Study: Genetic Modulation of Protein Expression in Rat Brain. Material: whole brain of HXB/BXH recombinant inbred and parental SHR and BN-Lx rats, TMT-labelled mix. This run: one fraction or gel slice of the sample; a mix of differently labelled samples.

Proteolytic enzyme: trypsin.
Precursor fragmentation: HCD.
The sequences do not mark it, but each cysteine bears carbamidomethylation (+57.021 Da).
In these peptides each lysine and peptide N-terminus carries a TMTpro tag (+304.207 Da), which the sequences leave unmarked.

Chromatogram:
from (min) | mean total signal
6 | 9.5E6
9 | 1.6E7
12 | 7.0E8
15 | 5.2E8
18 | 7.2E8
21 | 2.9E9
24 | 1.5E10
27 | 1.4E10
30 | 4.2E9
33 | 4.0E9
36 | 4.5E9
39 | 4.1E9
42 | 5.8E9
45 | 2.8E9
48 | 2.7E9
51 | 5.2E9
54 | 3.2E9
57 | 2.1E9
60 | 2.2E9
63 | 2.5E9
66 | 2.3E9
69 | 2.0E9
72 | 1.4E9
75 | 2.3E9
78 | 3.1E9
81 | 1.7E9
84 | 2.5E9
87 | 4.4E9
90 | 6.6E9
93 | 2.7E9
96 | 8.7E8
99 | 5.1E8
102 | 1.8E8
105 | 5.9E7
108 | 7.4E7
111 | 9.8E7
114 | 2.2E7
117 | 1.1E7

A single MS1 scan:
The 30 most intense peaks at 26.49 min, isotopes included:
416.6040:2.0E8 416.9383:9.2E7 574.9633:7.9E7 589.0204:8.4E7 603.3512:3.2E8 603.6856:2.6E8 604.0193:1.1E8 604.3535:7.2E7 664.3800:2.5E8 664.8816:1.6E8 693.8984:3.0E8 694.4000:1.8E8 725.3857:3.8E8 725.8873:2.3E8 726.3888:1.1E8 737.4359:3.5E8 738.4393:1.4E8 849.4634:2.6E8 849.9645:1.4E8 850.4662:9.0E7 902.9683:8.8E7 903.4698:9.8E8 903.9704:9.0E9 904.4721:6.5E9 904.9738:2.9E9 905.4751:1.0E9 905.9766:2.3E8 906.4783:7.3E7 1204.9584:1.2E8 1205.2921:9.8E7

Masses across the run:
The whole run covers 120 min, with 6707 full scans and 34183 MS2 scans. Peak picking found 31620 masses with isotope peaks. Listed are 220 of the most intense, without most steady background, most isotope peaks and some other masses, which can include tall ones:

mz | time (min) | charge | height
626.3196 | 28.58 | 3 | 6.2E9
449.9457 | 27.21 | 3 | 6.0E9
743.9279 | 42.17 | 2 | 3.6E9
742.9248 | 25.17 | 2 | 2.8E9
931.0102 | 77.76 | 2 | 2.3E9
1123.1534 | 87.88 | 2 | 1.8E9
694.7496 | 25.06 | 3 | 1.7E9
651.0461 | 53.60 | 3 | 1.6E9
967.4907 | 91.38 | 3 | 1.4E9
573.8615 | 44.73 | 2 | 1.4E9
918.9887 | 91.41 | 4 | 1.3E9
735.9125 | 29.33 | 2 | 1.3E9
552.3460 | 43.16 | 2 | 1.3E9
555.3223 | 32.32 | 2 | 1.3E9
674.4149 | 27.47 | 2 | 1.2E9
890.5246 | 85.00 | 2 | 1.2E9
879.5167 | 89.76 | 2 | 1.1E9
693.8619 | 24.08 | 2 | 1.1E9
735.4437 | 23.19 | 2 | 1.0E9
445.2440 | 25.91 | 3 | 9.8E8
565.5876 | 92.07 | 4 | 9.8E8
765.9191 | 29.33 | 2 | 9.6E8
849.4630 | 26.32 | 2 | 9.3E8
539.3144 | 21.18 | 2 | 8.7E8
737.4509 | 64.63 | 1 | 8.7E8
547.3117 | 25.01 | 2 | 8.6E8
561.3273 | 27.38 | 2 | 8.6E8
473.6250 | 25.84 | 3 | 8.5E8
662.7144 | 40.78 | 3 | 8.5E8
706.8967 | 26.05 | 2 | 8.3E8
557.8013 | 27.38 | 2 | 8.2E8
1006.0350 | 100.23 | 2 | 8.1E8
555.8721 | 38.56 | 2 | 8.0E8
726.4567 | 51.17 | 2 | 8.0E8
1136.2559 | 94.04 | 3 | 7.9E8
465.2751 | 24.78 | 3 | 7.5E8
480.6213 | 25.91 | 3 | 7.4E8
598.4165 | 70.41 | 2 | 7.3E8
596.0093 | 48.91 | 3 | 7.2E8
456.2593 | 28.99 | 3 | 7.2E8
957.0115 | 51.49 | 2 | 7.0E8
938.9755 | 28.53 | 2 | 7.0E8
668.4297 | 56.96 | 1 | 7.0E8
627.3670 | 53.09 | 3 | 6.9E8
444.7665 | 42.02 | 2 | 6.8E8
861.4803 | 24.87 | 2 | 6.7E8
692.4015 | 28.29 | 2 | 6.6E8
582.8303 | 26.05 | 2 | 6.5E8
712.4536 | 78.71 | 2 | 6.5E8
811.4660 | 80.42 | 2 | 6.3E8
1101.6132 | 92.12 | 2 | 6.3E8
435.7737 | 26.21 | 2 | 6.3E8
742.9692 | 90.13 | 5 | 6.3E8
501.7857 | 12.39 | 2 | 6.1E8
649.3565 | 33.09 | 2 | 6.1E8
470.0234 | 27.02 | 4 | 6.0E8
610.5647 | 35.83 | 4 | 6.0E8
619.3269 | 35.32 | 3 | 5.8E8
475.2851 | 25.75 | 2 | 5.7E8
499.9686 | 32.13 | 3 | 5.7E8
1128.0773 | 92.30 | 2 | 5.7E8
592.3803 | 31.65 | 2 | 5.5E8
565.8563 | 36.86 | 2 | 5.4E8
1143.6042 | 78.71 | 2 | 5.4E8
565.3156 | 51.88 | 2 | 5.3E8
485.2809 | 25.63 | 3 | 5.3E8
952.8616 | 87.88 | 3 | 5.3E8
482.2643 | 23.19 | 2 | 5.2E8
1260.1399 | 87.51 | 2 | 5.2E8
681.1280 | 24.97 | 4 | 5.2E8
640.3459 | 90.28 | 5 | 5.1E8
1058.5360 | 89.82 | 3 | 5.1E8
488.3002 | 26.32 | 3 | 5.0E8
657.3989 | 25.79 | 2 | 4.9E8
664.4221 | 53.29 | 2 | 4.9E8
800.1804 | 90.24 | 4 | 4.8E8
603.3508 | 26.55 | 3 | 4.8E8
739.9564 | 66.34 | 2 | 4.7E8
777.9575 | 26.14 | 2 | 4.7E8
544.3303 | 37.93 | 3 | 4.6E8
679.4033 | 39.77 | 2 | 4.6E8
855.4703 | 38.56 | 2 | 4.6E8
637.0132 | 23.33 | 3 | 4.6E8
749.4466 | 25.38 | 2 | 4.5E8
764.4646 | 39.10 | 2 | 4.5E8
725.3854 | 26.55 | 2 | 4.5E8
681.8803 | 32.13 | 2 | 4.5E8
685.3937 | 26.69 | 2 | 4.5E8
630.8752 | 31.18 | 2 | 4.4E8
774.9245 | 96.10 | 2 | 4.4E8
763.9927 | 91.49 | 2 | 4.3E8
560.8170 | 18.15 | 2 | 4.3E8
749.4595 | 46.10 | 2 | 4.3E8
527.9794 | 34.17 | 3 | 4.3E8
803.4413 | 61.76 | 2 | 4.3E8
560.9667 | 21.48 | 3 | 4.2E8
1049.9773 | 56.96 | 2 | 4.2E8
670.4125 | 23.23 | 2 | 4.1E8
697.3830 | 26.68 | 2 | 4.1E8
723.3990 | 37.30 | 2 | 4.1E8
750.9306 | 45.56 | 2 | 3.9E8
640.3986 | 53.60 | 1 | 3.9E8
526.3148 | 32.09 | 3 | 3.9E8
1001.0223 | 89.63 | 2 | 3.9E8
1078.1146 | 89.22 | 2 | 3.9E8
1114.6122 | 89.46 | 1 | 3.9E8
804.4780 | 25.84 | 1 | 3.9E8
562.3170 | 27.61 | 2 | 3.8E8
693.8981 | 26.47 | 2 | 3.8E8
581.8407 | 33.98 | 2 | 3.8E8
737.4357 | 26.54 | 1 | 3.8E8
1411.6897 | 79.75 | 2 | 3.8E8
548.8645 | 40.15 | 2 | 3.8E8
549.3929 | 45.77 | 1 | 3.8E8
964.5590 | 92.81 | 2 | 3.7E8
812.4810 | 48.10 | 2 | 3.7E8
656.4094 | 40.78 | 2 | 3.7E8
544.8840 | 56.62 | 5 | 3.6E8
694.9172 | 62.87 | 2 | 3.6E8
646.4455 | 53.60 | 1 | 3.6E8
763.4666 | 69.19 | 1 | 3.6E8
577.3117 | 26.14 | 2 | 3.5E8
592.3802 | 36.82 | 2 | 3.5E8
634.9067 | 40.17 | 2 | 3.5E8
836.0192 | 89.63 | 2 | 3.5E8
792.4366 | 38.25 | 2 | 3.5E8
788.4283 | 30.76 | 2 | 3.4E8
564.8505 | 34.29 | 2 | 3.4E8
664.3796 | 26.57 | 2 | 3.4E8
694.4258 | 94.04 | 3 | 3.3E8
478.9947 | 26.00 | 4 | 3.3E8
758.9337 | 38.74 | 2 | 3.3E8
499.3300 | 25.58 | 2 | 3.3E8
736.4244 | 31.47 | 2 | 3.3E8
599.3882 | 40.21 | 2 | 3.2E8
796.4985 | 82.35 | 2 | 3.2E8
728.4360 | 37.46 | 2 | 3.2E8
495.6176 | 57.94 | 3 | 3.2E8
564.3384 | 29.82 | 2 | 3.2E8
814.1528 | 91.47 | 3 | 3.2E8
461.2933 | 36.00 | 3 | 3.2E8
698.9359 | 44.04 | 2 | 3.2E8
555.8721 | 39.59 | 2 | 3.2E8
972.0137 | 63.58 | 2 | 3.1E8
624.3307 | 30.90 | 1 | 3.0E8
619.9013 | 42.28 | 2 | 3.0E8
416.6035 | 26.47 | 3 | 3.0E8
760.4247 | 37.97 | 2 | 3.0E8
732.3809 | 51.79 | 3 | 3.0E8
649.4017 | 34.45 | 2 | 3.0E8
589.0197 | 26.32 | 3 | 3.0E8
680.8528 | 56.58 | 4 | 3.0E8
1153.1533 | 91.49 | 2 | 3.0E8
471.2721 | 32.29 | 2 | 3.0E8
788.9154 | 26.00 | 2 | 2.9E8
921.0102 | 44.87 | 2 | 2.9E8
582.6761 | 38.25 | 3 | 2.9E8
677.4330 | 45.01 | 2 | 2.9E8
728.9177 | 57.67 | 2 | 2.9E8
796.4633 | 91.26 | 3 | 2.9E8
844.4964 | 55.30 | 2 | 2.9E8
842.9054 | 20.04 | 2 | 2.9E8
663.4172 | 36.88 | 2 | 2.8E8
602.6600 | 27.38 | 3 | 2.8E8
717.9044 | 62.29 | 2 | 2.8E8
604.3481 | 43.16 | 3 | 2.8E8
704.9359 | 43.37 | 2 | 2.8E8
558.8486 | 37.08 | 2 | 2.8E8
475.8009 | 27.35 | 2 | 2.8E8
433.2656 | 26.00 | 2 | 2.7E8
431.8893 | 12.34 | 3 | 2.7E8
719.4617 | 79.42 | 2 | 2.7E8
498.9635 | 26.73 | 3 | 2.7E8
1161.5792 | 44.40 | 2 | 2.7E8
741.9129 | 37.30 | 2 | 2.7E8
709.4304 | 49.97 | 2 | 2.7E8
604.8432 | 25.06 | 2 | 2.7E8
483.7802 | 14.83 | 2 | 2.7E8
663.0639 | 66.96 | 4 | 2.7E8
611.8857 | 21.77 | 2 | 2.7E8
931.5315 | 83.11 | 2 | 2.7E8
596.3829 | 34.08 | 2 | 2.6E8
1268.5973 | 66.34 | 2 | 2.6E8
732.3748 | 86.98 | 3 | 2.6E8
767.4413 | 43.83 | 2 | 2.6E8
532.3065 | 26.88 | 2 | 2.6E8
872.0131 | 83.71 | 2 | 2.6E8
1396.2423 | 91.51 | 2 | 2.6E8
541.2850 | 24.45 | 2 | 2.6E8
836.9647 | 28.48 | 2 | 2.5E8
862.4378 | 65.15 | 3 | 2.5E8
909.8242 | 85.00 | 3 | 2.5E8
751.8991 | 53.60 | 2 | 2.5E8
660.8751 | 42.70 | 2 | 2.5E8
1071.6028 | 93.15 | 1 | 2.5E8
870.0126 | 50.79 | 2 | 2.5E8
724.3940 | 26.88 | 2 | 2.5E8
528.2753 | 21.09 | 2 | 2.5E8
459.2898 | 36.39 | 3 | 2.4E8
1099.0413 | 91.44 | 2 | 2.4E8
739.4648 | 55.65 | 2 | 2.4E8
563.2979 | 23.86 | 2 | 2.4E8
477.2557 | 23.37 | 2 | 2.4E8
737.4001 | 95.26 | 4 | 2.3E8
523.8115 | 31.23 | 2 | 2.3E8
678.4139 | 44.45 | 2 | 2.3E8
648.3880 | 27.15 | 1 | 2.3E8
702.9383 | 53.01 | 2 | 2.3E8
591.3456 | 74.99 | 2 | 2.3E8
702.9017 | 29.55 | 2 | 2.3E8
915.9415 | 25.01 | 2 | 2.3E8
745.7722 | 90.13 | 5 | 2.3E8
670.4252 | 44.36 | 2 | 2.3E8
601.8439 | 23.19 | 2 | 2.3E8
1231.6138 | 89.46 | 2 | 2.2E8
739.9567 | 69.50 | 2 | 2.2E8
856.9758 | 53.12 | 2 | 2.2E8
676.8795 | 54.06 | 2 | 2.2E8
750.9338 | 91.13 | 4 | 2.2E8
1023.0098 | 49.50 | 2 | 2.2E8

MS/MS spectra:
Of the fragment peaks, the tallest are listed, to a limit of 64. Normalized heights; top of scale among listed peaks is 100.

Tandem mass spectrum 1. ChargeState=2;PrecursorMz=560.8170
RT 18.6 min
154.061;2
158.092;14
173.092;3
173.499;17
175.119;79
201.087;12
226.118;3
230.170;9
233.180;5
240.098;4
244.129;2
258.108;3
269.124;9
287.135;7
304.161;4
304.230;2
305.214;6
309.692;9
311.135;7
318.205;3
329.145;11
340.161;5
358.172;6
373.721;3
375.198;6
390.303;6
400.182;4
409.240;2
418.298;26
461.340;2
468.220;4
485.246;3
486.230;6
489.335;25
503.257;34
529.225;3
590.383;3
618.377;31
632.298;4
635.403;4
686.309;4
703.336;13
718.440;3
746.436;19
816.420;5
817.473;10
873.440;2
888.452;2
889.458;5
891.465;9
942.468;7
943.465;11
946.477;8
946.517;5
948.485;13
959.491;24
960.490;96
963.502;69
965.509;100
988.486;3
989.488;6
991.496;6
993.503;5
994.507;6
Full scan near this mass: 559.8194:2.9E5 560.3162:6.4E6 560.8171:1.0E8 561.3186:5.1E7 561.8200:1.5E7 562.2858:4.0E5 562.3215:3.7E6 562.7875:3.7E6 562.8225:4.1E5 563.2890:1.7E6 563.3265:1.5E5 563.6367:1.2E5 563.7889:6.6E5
Annotation: 158.092 (y1-NH3) | 175.119 (y1) | 287.135 (y2-NH3) | 304.161 (y2) | 305.214 (cleaved tag) | 311.135 (internal-AEQ-H2O) | 329.145 (internal-AEQ) | 358.172 (y3-NH3) | 375.198 (y3) | 390.303 (a1) | 400.182 (internal-AEQA) | 418.298 (b1) | 461.340 (a2) | 485.246 (y4-H2O) | 486.230 (y4-NH3) | 489.335 (b2) | 503.257 (y4) | 590.383 (a3) | 618.377 (b3) | 632.298 (y5) | 686.309 (y6-NH3) | 703.336 (y6) | 718.440 (a4) | 746.436 (b4) | 817.473 (b5) | 946.517 (b6)
Proposed sequence: LAEQAER, 0.99

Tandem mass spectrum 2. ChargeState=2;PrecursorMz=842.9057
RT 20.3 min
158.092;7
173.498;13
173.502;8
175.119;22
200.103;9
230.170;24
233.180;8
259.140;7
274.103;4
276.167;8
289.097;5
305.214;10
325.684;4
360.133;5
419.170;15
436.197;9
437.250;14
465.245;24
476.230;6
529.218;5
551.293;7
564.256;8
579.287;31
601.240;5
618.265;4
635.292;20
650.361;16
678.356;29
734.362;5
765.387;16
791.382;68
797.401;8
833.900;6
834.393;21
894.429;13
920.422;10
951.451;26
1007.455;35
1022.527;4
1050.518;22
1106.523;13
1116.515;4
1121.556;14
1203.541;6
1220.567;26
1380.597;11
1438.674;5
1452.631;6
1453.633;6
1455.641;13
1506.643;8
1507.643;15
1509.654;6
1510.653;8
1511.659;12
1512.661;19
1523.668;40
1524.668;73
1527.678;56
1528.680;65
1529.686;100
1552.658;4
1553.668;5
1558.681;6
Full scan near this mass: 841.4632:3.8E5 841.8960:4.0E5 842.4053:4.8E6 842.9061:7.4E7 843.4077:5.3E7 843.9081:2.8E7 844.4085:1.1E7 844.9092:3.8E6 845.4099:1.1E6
Annotation: 158.092 (y1-NH3) | 175.119 (y1) | 200.103 (internal-AQ) | 259.140 (y2-NH3) | 274.103 (internal-SEG) | 276.167 (y2) | 289.097 (internal-QC) | 305.214 (cleaved tag) | 360.133 (internal-AQC) | 419.170 (y3-NH3) | 436.197 (y3) | 437.250 (a1) | 465.245 (b1) | 551.293 (a2) | 564.256 (y4) | 579.287 (b2) | 618.265 (y5-NH3) | 635.292 (y5) | 650.361 (a3) | 678.356 (b3) | 734.362 (y6) | 765.387 (b4) | 791.382 (y7) | 833.900 (precursor-H2O 2+) | 834.393 (precursor-NH3 2+) | 894.429 (b5) | 920.422 (y8) | 951.451 (b6) | 1007.455 (y9) | 1022.527 (a7) | 1050.518 (b7) | 1106.523 (y10) | 1121.556 (b8) | 1203.541 (y11-NH3) | 1220.567 (y11)
Proposed sequence: CNVSEGVAQCTR, 0.99

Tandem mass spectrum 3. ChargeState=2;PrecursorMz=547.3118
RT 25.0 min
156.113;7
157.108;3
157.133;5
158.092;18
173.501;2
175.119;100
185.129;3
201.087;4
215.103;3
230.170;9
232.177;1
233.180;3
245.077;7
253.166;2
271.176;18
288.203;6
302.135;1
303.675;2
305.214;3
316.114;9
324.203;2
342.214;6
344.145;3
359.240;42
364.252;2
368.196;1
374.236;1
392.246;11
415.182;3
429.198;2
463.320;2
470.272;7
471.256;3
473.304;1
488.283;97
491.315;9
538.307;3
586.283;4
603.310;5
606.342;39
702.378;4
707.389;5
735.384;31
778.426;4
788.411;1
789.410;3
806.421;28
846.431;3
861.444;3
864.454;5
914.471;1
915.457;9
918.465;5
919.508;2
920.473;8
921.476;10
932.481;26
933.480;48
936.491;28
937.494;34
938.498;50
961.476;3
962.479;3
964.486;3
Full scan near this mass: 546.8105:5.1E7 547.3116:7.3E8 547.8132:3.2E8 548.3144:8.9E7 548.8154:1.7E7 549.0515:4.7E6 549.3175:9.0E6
Annotation: 157.108 (y1-H2O) | 157.133 (internal-AL-CO) | 158.092 (y1-NH3) | 175.119 (y1) | 185.129 (internal-AL) | 201.087 (internal-EA) | 215.103 (internal-VD) | 245.077 (internal-DE) | 271.176 (y2-NH3) | 288.203 (y2) | 305.214 (cleaved tag) | 316.114 (internal-DEA) | 342.214 (y3-NH3) | 344.145 (internal-VDE) | 359.240 (y3) | 364.252 (a1) | 392.246 (b1) | 415.182 (internal-VDEA) | 429.198 (internal-DEAL) | 463.320 (a2) | 470.272 (y4-H2O) | 471.256 (y4-NH3) | 473.304 (b2-H2O) | 488.283 (y4) | 491.315 (b2) | 538.307 (precursor-H2O 2+) | 586.283 (y5-NH3) | 603.310 (y5) | 606.342 (b3) | 702.378 (y6) | 707.389 (a4) | 735.384 (b4) | 778.426 (a5) | 788.411 (b5-H2O) | 806.421 (b5) | 919.508 (b6)
Proposed sequence: SVDEALR, 0.99

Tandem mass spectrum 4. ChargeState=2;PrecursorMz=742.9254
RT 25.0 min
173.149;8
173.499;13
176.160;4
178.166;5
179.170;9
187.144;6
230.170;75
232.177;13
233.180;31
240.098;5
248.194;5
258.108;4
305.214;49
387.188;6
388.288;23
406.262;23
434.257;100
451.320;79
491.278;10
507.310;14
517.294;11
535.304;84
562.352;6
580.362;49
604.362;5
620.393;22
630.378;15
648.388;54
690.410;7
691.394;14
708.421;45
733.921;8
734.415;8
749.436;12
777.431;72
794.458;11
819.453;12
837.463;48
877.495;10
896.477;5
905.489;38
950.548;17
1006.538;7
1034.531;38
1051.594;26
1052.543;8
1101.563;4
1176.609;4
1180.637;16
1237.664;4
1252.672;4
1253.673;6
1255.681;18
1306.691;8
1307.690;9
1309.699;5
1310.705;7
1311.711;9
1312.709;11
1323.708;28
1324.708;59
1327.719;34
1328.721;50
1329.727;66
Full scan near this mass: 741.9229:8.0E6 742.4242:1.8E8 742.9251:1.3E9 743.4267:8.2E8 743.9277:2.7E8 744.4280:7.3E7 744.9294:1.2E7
Annotation: 240.098 (internal-EQ-H2O) | 258.108 (internal-EQ) | 305.214 (cleaved tag) | 406.262 (a1) | 434.257 (b1) | 451.320 (y1) | 507.310 (a2) | 517.294 (b2-H2O) | 535.304 (b2) | 562.352 (y2-H2O) | 580.362 (y2) | 620.393 (a3) | 630.378 (b3-H2O) | 648.388 (b3) | 690.410 (y3-H2O) | 691.394 (y3-NH3) | 708.421 (y3) | 733.921 (precursor-H2O 2+) | 734.415 (precursor-NH3 2+) | 749.436 (a4) | 777.431 (b4) | 819.453 (y4-H2O) | 837.463 (y4) | 877.495 (a5) | 905.489 (b5) | 950.548 (y5) | 1006.538 (a6) | 1034.531 (b6) | 1051.594 (y6)
Proposed sequence: ETIEQEK, 0.99

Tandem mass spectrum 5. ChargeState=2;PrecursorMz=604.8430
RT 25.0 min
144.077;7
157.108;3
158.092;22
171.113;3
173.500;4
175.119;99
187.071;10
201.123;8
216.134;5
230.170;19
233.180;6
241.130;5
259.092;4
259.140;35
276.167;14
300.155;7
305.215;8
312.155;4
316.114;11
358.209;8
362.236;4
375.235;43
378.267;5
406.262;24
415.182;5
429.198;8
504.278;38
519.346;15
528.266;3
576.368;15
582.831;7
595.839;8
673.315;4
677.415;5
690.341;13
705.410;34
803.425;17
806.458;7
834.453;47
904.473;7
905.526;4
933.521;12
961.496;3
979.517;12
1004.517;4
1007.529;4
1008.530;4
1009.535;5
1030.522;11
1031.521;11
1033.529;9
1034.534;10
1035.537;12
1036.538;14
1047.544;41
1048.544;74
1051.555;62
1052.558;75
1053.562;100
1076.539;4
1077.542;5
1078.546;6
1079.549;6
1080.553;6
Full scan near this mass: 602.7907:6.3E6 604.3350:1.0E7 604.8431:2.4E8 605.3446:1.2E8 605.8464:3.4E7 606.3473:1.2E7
Annotation: 157.108 (y1-H2O) | 158.092 (y1-NH3) | 171.113 (internal-LG) | 175.119 (y1) | 187.071 (internal-GE) | 201.123 (internal-VT) | 259.092 (internal-EE) | 259.140 (y2-NH3) | 276.167 (y2) | 300.155 (internal-LGE) | 305.215 (cleaved tag) | 316.114 (internal-GEE) | 358.209 (y3-NH3) | 375.235 (y3) | 378.267 (a1) | 406.262 (b1) | 415.182 (internal-GEEV) | 429.198 (internal-LGEE) | 504.278 (y4) | 519.346 (b2) | 576.368 (b3) | 595.839 (precursor-H2O 2+) | 673.315 (y6-NH3) | 677.415 (a4) | 690.341 (y6) | 705.410 (b4) | 803.425 (y7) | 806.458 (a5) | 834.453 (b5) | 905.526 (a6) | 933.521 (b6)
Proposed sequence: TLGEEVTR, 0.99

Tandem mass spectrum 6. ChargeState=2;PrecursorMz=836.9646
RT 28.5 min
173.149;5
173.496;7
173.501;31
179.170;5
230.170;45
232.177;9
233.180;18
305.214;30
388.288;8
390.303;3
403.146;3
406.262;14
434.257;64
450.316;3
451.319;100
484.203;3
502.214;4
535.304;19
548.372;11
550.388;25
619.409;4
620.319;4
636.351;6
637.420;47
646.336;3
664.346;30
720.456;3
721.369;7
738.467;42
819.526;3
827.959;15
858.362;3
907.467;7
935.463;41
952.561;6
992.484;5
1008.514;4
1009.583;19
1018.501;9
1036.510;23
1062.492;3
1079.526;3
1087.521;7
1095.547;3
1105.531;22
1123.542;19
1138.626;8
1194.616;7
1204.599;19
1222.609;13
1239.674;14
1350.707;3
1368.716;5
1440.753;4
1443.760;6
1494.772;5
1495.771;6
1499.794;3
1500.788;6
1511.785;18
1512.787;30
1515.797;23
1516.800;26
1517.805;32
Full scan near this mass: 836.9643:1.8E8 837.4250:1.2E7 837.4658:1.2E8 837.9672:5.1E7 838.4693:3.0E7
Annotation: 305.214 (cleaved tag) | 403.146 (internal-TEGD) | 406.262 (a1) | 434.257 (b1) | 451.319 (y1) | 535.304 (b2) | 550.388 (y2) | 619.409 (y3-H2O) | 636.351 (a3) | 637.420 (y3) | 646.336 (b3-H2O) | 664.346 (b3) | 720.456 (y4-H2O) | 721.369 (b4) | 738.467 (y4) | 819.526 (y5-H2O) | 827.959 (precursor-H2O 2+) | 907.467 (a6) | 935.463 (b6) | 952.561 (y6) | 1008.514 (a7) | 1009.583 (y7) | 1018.501 (b7-H2O) | 1036.510 (b7) | 1095.547 (a8) | 1105.531 (b8-H2O) | 1123.542 (b8) | 1138.626 (y8) | 1194.616 (a9) | 1204.599 (b9-H2O) | 1222.609 (b9) | 1239.674 (y9)
Proposed sequence: ETEGDVTSVK, 0.99

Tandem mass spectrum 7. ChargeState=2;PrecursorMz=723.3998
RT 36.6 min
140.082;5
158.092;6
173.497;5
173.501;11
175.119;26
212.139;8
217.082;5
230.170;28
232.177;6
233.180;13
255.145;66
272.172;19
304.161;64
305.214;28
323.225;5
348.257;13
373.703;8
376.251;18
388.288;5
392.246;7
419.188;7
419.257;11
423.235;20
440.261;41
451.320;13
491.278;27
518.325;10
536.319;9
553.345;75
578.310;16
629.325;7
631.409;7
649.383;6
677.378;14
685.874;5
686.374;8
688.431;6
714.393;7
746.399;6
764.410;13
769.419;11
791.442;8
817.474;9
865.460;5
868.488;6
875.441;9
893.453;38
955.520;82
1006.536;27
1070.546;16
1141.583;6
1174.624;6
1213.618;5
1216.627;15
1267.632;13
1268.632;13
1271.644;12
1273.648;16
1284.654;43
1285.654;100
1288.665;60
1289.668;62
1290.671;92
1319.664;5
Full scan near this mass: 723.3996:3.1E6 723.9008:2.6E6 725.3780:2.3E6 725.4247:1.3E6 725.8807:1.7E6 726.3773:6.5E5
Annotation: 158.092 (y1-NH3) | 175.119 (y1) | 217.082 (internal-SE) | 255.145 (y2-NH3) | 272.172 (y2) | 305.214 (cleaved tag) | 348.257 (a1) | 376.251 (b1) | 423.235 (y4-NH3) | 440.261 (y4) | 491.278 (b2) | 536.319 (y5-NH3) | 553.345 (y5) | 578.310 (b3) | 649.383 (a4) | 677.378 (b4) | 714.393 (precursor-H2O 2+) | 746.399 (b5-H2O) | 764.410 (b5) | 769.419 (y7) | 865.460 (a6) | 868.488 (y8) | 875.441 (b6-H2O) | 893.453 (b6) | 955.520 (y9) | 1006.536 (b7) | 1070.546 (y10) | 1174.624 (b9)
Proposed sequence: ADSVSELPAPR, 0.99

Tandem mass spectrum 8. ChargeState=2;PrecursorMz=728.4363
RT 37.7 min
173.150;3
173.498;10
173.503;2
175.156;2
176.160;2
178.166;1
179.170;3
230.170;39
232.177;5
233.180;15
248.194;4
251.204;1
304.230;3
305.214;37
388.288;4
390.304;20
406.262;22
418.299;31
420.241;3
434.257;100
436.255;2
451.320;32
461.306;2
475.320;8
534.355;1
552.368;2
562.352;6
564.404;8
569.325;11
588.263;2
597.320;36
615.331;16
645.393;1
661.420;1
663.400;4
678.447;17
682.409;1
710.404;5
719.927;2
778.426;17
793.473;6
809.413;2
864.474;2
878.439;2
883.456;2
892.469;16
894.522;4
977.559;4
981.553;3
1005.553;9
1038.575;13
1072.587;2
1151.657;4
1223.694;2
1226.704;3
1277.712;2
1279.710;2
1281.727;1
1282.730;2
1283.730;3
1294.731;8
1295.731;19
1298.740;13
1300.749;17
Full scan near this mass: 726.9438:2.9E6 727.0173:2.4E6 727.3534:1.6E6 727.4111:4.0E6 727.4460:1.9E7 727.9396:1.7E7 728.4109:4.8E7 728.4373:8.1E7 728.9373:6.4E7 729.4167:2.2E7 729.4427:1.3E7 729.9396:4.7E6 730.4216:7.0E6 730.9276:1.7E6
Annotation: 305.214 (cleaved tag) | 390.304 (a1) | 418.299 (b1) | 451.320 (y1) | 475.320 (b2) | 534.355 (a3) | 562.352 (b3) | 564.404 (y2) | 645.393 (b4-H2O) | 661.420 (y3-NH3) | 663.400 (b4) | 678.447 (y3) | 719.927 (precursor-NH3 2+) | 778.426 (b5) | 793.473 (y4) | 864.474 (a6) | 892.469 (b6) | 894.522 (y5) | 977.559 (a7) | 981.553 (y6) | 1005.553 (b7) | 1038.575 (y7)
Proposed sequence: IGSTDNIK, 0.99

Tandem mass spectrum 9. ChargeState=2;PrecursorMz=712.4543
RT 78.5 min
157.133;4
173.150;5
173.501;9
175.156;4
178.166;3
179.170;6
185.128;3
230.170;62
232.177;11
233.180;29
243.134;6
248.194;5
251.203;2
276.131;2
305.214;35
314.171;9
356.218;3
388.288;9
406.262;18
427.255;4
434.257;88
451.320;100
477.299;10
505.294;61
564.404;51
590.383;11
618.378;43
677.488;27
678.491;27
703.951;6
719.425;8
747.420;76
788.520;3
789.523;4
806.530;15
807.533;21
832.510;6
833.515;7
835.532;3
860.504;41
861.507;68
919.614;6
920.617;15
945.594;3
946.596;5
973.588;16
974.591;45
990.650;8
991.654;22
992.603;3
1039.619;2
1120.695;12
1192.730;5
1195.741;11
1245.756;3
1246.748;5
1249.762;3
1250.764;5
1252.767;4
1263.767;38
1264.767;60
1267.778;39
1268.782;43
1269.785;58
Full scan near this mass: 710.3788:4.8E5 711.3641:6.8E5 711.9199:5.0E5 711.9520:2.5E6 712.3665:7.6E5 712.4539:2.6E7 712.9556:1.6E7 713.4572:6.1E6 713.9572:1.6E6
Annotation: 157.133 (internal-AL-CO) | 185.128 (internal-AL) | 243.134 (internal-LE) | 305.214 (cleaved tag) | 314.171 (internal-ALE) | 356.218 (internal-LEL) | 406.262 (a1) | 427.255 (internal-ALEL) | 434.257 (b1) | 451.320 (y1) | 477.299 (a2) | 505.294 (b2) | 564.404 (y2) | 590.383 (a3) | 618.378 (b3) | 677.488 (y3) | 719.425 (a4) | 747.420 (b4) | 788.520 (y4-H2O) | 806.530 (y4) | 832.510 (a5) | 860.504 (b5) | 919.614 (y5) | 945.594 (a6) | 973.588 (b6) | 990.650 (y6)
Proposed sequence: EALELIK, 0.65; alternatively EALELLK, 0.25; alternatively EAIEILK, 0.05; alternatively EAIELIK, 0.05

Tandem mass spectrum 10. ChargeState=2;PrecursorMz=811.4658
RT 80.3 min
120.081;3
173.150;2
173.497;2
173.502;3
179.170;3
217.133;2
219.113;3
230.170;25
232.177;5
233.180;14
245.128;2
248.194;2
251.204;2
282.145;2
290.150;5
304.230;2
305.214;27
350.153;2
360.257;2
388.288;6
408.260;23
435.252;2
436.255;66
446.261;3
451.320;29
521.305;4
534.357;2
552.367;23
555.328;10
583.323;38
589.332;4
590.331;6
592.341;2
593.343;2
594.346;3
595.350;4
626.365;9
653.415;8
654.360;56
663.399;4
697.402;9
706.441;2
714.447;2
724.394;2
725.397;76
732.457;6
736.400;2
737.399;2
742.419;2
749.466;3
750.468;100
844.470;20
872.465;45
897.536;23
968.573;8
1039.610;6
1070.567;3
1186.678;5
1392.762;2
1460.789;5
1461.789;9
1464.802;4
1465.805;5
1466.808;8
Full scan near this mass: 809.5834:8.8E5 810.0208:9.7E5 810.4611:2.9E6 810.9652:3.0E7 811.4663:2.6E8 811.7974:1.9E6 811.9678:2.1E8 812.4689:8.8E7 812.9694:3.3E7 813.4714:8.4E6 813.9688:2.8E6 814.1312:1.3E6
Annotation: 120.081 (imm. F) | 217.133 (internal-FP-CO) | 219.113 (internal-FA) | 245.128 (internal-FP) | 290.150 (internal-FAA) | 305.214 (cleaved tag) | 408.260 (a1) | 436.255 (b1) | 451.320 (y1) | 534.357 (y2-H2O) | 552.367 (y2) | 555.328 (a2) | 583.323 (b2) | 626.365 (a3) | 653.415 (y3) | 654.360 (b3) | 697.402 (a4) | 725.397 (b4) | 732.457 (y4-H2O) | 750.468 (y4) | 844.470 (a5) | 872.465 (b5) | 897.536 (y5) | 968.573 (y6) | 1039.610 (y7) | 1070.567 (b7) | 1186.678 (y8)
Proposed sequence: MFAAFPTTK, 0.99

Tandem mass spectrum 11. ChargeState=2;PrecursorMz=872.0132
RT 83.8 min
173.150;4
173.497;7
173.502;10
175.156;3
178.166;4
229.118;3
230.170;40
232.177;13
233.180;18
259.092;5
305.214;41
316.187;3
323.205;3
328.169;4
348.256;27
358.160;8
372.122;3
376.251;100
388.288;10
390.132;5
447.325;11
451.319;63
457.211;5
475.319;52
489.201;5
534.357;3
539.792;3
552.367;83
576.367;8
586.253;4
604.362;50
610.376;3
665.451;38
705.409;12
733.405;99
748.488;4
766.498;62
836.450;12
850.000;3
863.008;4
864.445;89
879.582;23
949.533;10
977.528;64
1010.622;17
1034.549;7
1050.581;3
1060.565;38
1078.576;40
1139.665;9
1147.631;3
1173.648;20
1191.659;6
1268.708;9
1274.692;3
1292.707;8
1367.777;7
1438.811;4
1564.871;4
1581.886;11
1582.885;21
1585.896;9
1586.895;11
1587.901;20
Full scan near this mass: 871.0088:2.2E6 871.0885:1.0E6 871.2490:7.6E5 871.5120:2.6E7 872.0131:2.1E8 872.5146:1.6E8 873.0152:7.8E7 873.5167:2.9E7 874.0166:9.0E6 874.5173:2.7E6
Annotation: 229.118 (internal-VE) | 259.092 (internal-EE) | 305.214 (cleaved tag) | 316.187 (internal-TIT) | 348.256 (a1) | 358.160 (internal-VEE) | 372.122 (internal-EEM-H2O) | 376.251 (b1) | 390.132 (internal-EEM) | 447.325 (a2) | 451.319 (y1) | 475.319 (b2) | 489.201 (internal-VEEM) | 534.357 (y2-H2O) | 552.367 (y2) | 576.367 (a3) | 604.362 (b3) | 665.451 (y3) | 705.409 (a4) | 733.405 (b4) | 748.488 (y4-H2O) | 766.498 (y4) | 836.450 (a5) | 863.008 (precursor-H2O 2+) | 864.445 (b5) | 879.582 (y5) | 949.533 (a6) | 977.528 (b6) | 1010.622 (y6) | 1050.581 (a7) | 1060.565 (b7-H2O) | 1078.576 (b7) | 1139.665 (y7) | 1173.648 (b8-H2O) | 1191.659 (b8) | 1268.708 (y8) | 1274.692 (b9-H2O) | 1292.707 (b9) | 1367.777 (y9)
Proposed sequence: AVEEMITITK, 0.99

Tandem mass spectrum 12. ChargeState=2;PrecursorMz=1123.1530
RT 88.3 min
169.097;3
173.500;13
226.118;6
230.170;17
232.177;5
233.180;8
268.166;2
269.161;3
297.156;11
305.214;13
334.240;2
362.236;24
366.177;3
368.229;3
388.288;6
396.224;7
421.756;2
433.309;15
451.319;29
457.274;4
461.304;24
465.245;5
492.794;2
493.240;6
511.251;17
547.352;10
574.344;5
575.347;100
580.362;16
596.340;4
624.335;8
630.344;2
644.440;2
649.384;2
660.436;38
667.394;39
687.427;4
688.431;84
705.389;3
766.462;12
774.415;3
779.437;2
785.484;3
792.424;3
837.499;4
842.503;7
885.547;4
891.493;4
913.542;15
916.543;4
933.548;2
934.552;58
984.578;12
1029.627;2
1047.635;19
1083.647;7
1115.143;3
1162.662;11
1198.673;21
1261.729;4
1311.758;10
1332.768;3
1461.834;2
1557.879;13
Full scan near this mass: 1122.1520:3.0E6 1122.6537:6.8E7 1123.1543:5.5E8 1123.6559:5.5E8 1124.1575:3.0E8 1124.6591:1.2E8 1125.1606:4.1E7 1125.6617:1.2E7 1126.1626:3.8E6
Annotation: 169.097 (internal-PA) | 226.118 (internal-PGA) | 268.166 (internal-LPG) | 297.156 (internal-PGAA) | 305.214 (cleaved tag) | 334.240 (a1) | 362.236 (b1) | 396.224 (internal-PGAAV) | 433.309 (a2) | 451.319 (y1) | 461.304 (b2) | 511.251 (internal-PGAAVD) | 547.352 (a3) | 575.347 (b3) | 580.362 (y2) | 649.384 (y3-H2O) | 660.436 (a4) | 667.394 (y3) | 688.431 (b4) | 766.462 (y4) | 779.437 (y13 2+) | 785.484 (b5) | 837.499 (y5) | 842.503 (b6) | 885.547 (a7) | 913.542 (b7) | 916.543 (y6-H2O) | 934.552 (y6) | 984.578 (b8) | 1029.627 (y7-H2O) | 1047.635 (y7) | 1083.647 (b9) | 1162.662 (y8) | 1198.673 (b10) | 1261.729 (y9) | 1311.758 (b11) | 1332.768 (y10) | 1461.834 (b13-H2O) | 1557.879 (y13)
Proposed sequence: GVNLPGAAVDLPAVSEK, 0.99

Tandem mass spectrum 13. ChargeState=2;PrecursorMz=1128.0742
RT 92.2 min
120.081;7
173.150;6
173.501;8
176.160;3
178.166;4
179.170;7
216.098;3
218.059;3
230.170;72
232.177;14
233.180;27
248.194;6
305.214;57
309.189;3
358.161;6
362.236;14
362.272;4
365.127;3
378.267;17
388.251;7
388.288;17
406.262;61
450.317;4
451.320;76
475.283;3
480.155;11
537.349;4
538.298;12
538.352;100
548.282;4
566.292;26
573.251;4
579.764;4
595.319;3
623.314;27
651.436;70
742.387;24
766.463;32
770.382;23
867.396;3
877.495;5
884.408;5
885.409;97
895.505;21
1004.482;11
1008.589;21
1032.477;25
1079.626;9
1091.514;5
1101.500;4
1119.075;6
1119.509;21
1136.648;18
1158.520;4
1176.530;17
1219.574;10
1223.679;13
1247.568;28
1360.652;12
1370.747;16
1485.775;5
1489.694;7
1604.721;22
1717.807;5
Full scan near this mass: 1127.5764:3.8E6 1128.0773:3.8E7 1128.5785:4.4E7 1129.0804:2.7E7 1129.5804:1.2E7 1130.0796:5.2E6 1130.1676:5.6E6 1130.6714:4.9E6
Annotation: 120.081 (imm. F) | 216.098 (internal-SGA) | 218.059 (internal-CG) | 305.214 (cleaved tag) | 358.161 (internal-LED) | 365.127 (internal-CGF) | 378.267 (a1) | 406.262 (b1) | 451.320 (y1) | 480.155 (internal-CGFD) | 538.298 (a2) | 538.352 (y2) | 548.282 (b2-H2O) | 566.292 (b2) | 595.319 (a3) | 623.314 (b3) | 651.436 (y3) | 742.387 (a4) | 766.463 (y4) | 770.382 (b4) | 867.396 (b5-H2O) | 877.495 (y5-H2O) | 885.409 (b5) | 895.505 (y5) | 1004.482 (a6) | 1008.589 (y6) | 1032.477 (b6) | 1079.626 (y7) | 1091.514 (a7) | 1101.500 (b7-H2O) | 1119.075 (precursor-H2O 2+) | 1119.509 (b7) | 1136.648 (y8) | 1158.520 (b8-H2O) | 1176.530 (b8) | 1219.574 (a9) | 1223.679 (y9) | 1247.568 (b9) | 1360.652 (b10) | 1370.747 (y10) | 1485.775 (y11) | 1489.694 (b11) | 1604.721 (b12) | 1717.807 (b13)
Proposed sequence: TCGFDFSGALEDISK, 0.99

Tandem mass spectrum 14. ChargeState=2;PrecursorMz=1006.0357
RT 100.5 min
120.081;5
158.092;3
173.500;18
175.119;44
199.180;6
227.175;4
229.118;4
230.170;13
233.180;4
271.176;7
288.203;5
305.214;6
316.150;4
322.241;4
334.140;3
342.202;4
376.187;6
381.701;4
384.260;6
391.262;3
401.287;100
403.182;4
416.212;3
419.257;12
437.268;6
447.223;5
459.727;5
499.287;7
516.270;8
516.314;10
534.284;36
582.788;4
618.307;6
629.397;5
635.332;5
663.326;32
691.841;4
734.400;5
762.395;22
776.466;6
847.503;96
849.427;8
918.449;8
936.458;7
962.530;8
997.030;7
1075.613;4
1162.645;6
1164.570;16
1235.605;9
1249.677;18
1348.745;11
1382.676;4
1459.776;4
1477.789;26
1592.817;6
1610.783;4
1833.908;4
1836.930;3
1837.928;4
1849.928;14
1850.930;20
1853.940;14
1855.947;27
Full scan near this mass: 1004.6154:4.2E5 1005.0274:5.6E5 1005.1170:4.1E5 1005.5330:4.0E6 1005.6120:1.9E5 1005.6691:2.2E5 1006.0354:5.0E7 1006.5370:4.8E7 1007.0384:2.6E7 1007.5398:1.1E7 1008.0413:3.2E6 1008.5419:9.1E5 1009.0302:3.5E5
Annotation: 120.081 (imm. F) | 158.092 (y1-NH3) | 175.119 (y1) | 199.180 (internal-LI-CO) | 227.175 (internal-LI) | 229.118 (internal-EV) | 271.176 (y2-NH3) | 288.203 (y2) | 305.214 (cleaved tag) | 316.150 (internal-EVS) | 334.140 (internal-DAF) | 342.202 (internal-LDL) | 376.187 (internal-FLD) | 384.260 (y3-NH3) | 391.262 (a1) | 401.287 (y3) | 403.182 (internal-EVSS) | 419.257 (b1) | 447.223 (internal-LDAF) | 499.287 (y4-NH3) | 516.270 (b2-H2O) | 516.314 (y4) | 534.284 (b2) | 629.397 (y5) | 635.332 (a3) | 663.326 (b3) | 734.400 (a4) | 762.395 (b4) | 776.466 (y6) | 847.503 (y7) | 849.427 (b5) | 918.449 (b6-H2O) | 936.458 (b6) | 962.530 (y8) | 997.030 (precursor-H2O 2+) | 1075.613 (y9) | 1162.645 (y10) | 1164.570 (b8) | 1235.605 (b9) | 1249.677 (y11) | 1348.745 (y12) | 1382.676 (b10) | 1459.776 (y13-H2O) | 1477.789 (y13) | 1592.817 (y14) | 1610.783 (b12)
Proposed sequence: NDEVSSLDAFLDLIR, 0.99

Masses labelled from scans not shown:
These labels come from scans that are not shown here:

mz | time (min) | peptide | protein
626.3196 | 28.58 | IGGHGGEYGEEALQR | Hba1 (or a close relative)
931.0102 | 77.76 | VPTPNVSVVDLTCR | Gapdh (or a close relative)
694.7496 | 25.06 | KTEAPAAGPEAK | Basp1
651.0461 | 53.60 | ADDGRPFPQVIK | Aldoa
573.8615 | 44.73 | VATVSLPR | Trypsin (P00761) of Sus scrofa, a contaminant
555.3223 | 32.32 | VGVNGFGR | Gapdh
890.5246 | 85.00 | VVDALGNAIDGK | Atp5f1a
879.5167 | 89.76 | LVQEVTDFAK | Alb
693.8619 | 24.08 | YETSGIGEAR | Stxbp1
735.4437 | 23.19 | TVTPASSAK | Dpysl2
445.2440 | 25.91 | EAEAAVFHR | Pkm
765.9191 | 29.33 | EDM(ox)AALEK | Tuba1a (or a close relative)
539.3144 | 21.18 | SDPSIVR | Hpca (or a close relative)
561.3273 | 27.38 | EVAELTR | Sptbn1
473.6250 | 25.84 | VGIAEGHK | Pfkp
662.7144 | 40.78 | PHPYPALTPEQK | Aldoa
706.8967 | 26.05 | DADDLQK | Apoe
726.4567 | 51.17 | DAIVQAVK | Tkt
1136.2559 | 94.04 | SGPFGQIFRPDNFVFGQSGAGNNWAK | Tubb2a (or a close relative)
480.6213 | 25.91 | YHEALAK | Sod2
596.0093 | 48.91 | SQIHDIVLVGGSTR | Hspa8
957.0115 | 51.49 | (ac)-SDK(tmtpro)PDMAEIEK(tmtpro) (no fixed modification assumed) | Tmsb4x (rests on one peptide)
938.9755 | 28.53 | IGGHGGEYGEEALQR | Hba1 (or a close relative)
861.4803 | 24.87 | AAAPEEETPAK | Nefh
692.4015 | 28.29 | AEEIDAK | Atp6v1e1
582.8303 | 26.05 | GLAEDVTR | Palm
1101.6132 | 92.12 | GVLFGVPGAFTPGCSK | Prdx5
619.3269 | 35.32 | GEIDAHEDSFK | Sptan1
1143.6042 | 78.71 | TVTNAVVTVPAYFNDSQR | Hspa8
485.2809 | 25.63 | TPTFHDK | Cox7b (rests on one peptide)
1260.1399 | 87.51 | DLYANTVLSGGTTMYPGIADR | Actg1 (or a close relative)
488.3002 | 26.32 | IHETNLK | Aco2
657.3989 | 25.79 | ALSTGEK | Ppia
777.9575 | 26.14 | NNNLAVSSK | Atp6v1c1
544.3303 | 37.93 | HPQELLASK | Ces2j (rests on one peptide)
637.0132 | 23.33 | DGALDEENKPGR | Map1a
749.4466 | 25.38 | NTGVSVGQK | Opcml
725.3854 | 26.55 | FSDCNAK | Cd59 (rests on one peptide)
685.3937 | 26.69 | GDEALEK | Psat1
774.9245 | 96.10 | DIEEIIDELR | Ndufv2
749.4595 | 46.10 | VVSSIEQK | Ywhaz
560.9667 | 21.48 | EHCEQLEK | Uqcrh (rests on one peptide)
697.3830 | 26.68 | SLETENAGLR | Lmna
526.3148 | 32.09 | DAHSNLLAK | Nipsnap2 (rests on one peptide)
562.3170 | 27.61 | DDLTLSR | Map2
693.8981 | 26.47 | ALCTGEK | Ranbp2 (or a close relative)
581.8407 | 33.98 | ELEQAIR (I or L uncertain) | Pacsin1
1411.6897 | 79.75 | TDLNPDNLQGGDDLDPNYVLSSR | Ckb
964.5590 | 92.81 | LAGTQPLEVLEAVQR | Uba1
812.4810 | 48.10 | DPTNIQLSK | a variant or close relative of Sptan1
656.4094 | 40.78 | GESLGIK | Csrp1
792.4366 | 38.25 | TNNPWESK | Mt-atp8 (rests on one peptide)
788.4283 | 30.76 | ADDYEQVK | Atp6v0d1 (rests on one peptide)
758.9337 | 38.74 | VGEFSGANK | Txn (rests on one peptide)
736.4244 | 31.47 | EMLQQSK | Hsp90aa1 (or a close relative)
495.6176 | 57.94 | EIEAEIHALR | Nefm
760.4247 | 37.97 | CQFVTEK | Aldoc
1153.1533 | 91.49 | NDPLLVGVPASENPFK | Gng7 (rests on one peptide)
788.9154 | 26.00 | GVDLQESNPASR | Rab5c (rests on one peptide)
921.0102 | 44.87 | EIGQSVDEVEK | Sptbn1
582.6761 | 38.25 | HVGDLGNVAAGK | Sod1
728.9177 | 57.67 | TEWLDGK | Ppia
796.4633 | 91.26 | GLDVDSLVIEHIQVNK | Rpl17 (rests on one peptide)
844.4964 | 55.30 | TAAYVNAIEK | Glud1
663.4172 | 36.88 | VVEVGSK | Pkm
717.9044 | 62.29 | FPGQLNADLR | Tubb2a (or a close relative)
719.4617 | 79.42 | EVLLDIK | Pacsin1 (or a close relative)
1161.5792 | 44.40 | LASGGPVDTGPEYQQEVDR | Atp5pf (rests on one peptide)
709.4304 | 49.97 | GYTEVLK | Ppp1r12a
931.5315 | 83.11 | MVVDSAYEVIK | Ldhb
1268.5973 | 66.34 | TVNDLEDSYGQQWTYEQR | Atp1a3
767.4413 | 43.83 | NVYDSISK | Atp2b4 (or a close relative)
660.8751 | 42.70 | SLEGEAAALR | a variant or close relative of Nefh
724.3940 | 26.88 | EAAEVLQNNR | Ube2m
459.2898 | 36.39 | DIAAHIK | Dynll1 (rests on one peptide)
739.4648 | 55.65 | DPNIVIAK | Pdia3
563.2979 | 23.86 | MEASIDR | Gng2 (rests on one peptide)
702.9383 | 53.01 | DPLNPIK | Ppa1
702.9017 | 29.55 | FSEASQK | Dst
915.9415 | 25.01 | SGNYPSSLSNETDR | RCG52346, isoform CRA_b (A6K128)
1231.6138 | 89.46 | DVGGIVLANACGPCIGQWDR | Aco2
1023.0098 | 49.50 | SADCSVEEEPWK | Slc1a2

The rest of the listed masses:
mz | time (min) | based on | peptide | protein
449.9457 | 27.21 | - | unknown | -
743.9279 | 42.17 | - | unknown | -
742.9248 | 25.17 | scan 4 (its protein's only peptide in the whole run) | ETIEQEK | Stx1b (or a close relative) (rests on one peptide)
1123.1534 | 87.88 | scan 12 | GVNLPGAAVDLPAVSEK | Pkm
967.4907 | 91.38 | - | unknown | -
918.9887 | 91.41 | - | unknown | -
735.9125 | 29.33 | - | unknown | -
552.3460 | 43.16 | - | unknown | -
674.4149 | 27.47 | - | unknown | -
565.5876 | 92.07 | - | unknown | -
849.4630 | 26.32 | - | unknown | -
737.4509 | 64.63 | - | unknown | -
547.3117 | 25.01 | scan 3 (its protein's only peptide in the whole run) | SVDEALR | Prdx2 (or a close relative) (rests on one peptide)
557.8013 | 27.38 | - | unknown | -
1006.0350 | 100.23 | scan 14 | NDEVSSLDAFLDLIR | Slc1a2
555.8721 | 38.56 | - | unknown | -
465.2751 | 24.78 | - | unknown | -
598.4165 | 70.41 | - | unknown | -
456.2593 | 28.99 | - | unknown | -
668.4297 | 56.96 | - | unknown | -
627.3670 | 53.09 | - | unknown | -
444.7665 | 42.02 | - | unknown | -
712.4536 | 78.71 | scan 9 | EALELIK (I or L uncertain) | C3 (or a close relative)
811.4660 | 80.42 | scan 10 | MFAAFPTTK | Hba1 (or a close relative)
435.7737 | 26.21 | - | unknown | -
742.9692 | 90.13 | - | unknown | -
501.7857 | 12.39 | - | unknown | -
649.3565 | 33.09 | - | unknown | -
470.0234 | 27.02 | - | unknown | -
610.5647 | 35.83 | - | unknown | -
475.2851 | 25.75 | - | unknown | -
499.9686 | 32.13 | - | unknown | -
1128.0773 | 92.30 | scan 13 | TCGFDFSGALEDISK | Got2
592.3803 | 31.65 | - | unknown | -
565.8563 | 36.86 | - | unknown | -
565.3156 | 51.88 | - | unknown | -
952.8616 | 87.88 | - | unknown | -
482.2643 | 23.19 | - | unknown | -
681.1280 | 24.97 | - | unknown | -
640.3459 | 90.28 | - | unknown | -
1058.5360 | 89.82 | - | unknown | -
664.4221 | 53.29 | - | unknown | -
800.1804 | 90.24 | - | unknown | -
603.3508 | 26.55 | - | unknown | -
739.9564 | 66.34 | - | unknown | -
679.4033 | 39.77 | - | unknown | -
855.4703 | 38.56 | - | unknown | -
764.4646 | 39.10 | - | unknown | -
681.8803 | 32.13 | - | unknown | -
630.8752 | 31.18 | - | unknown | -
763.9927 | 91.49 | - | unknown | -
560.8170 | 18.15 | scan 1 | LAEQAER | Ywhah (or a close relative)
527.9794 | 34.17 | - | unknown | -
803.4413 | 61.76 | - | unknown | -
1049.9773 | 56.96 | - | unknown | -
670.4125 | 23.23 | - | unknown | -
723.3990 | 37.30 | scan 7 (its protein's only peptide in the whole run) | ADSVSELPAPR | Chat (rests on one peptide)
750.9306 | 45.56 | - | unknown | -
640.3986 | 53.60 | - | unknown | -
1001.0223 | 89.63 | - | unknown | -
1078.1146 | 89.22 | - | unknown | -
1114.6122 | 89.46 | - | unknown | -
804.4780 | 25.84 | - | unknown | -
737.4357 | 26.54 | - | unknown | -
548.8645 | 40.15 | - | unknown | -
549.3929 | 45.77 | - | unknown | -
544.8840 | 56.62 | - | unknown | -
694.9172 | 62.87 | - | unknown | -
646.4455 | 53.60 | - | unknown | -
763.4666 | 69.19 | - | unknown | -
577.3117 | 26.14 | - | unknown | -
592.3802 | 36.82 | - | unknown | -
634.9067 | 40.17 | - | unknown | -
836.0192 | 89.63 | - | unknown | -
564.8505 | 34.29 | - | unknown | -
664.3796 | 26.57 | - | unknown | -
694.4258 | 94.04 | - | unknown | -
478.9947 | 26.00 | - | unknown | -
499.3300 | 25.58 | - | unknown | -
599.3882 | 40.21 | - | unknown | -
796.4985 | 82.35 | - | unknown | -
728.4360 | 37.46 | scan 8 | IGSTDNIK | Map2
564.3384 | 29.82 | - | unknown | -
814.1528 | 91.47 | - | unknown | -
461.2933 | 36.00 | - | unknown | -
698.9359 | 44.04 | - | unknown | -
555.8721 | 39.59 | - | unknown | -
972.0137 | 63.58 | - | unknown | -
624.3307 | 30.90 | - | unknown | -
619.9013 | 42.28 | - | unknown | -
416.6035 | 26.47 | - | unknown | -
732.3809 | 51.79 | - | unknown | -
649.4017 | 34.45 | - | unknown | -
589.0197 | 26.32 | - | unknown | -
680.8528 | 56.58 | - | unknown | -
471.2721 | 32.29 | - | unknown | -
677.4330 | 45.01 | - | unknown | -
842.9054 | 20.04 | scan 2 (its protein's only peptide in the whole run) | CNVSEGVAQCTR | Tpi1 (rests on one peptide)
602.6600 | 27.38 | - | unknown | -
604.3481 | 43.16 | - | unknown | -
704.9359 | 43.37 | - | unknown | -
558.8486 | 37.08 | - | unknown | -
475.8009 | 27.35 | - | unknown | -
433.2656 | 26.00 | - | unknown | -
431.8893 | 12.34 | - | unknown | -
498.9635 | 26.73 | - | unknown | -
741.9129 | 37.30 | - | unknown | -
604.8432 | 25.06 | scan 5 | TLGEEVTR | Sptbn2
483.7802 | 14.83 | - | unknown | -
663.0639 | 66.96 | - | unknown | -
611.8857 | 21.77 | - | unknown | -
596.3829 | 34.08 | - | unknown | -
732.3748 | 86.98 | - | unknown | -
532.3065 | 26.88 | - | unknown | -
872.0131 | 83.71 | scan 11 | AVEEMITITK | Nefm
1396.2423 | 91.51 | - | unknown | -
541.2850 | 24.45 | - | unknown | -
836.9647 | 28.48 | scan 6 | ETEGDVTSVK | Cct8
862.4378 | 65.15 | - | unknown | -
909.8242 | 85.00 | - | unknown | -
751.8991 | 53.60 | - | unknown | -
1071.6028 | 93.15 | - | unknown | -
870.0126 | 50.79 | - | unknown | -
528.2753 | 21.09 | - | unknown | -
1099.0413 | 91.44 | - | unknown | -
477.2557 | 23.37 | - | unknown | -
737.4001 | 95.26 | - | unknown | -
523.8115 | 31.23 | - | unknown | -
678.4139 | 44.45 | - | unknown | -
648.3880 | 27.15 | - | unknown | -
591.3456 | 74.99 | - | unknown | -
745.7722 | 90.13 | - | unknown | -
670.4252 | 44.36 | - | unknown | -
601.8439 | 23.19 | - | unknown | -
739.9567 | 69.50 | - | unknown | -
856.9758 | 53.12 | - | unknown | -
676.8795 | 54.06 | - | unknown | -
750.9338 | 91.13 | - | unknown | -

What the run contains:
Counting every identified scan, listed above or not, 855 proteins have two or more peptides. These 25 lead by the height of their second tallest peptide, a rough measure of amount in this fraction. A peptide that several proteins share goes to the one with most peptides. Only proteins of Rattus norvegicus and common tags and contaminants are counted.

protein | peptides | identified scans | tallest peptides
Glyceraldehyde-3-phosphate dehydrogenase (Gapdh, P04797) | 5 | 34 | 2.3E9 1.3E9 3.0E7
Pyruvate kinase PKM (Pkm, P11980) | 10 | 31 | 1.8E9 1.3E9 9.8E8
Fructose-bisphosphate aldolase A (Aldoa, P05065) | 5 | 36 | 1.6E9 8.5E8 1.1E8
Tubulin beta-2A chain (Tubb2a, P85108) (or a close relative) | 11 | 41 | 2.4E9 7.9E8 2.8E8
Actin, cytoplasmic 2 (Actg1, P63259) | 8 | 169 | 9.0E9 7.0E8 5.2E8
Hemoglobin subunit alpha-1/2 (Hba1, P01946) | 6 | 97 | 6.2E9 6.3E8 7.1E6
Heat shock cognate 71 kDa protein (Hspa8, P63018) | 9 | 61 | 7.2E8 5.4E8 2.3E8
Spectrin alpha chain, non-erythrocytic 1 (Sptan1, P16086) | 19 | 69 | 5.8E8 3.7E8 1.7E8
Microtubule-associated protein 2 (Map2, P15146) | 11 | 37 | 3.8E8 3.2E8 6.0E7
Spectrin beta chain (Sptbn1, A6JQC5) | 22 | 59 | 8.6E8 2.9E8 1.3E8
Peptidyl-prolyl cis-trans isomerase A (Ppia, P10111) | 3 | 13 | 4.9E8 2.9E8 1.1E7
Protein kinase C and casein kinase substrate in neurons protein 1 (Pacsin1, Q9Z0W5) | 7 | 17 | 3.8E8 2.7E8 3.7E7
Neurofilament medium polypeptide (Nefm, P12839) | 9 | 57 | 3.2E8 2.6E8 6.5E7
Neurofilament heavy polypeptide (Nefh, P16884) | 4 | 15 | 6.7E8 2.5E8 2.5E7
Excitatory amino acid transporter 2 (Slc1a2, P31596) | 3 | 27 | 8.1E8 2.2E8 1.8E7
Aconitate hydratase, mitochondrial (Aco2, Q9ER34) | 4 | 12 | 5.0E8 2.2E8 2.5E6
L-lactate dehydrogenase B chain (Ldhb, P42123) | 2 | 20 | 2.7E8 2.1E8
Apolipoprotein E (Apoe, P02650) | 3 | 6 | 8.3E8 2.0E8 1.3E7
Tubulin alpha-1A chain (Tuba1a, P68370) (or a close relative) | 10 | 41 | 9.6E8 1.8E8 6.0E7
Microtubule-associated protein 1B (Map1b, P15205) | 10 | 29 | 3.3E8 1.8E8 3.3E7
Creatine kinase B-type (Ckb, P07335) | 5 | 27 | 3.8E8 1.6E8 1.6E8
Isoform XA of Plasma membrane calcium-transporting ATPase 4 (Atp2b4, Q64542-2) | 5 | 16 | 2.6E8 1.6E8 1.4E8
Heat shock protein HSP 90-alpha (Hsp90aa1, P82995) | 8 | 34 | 3.3E8 1.5E8 1.1E8
V-type proton ATPase subunit E 1 (Atp6v1e1, Q6PCU2) | 3 | 31 | 6.6E8 1.5E8 4.0E7
Synapsin-1 (Syn1, P09951) | 8 | 23 | 2.1E9 1.5E8 5.2E7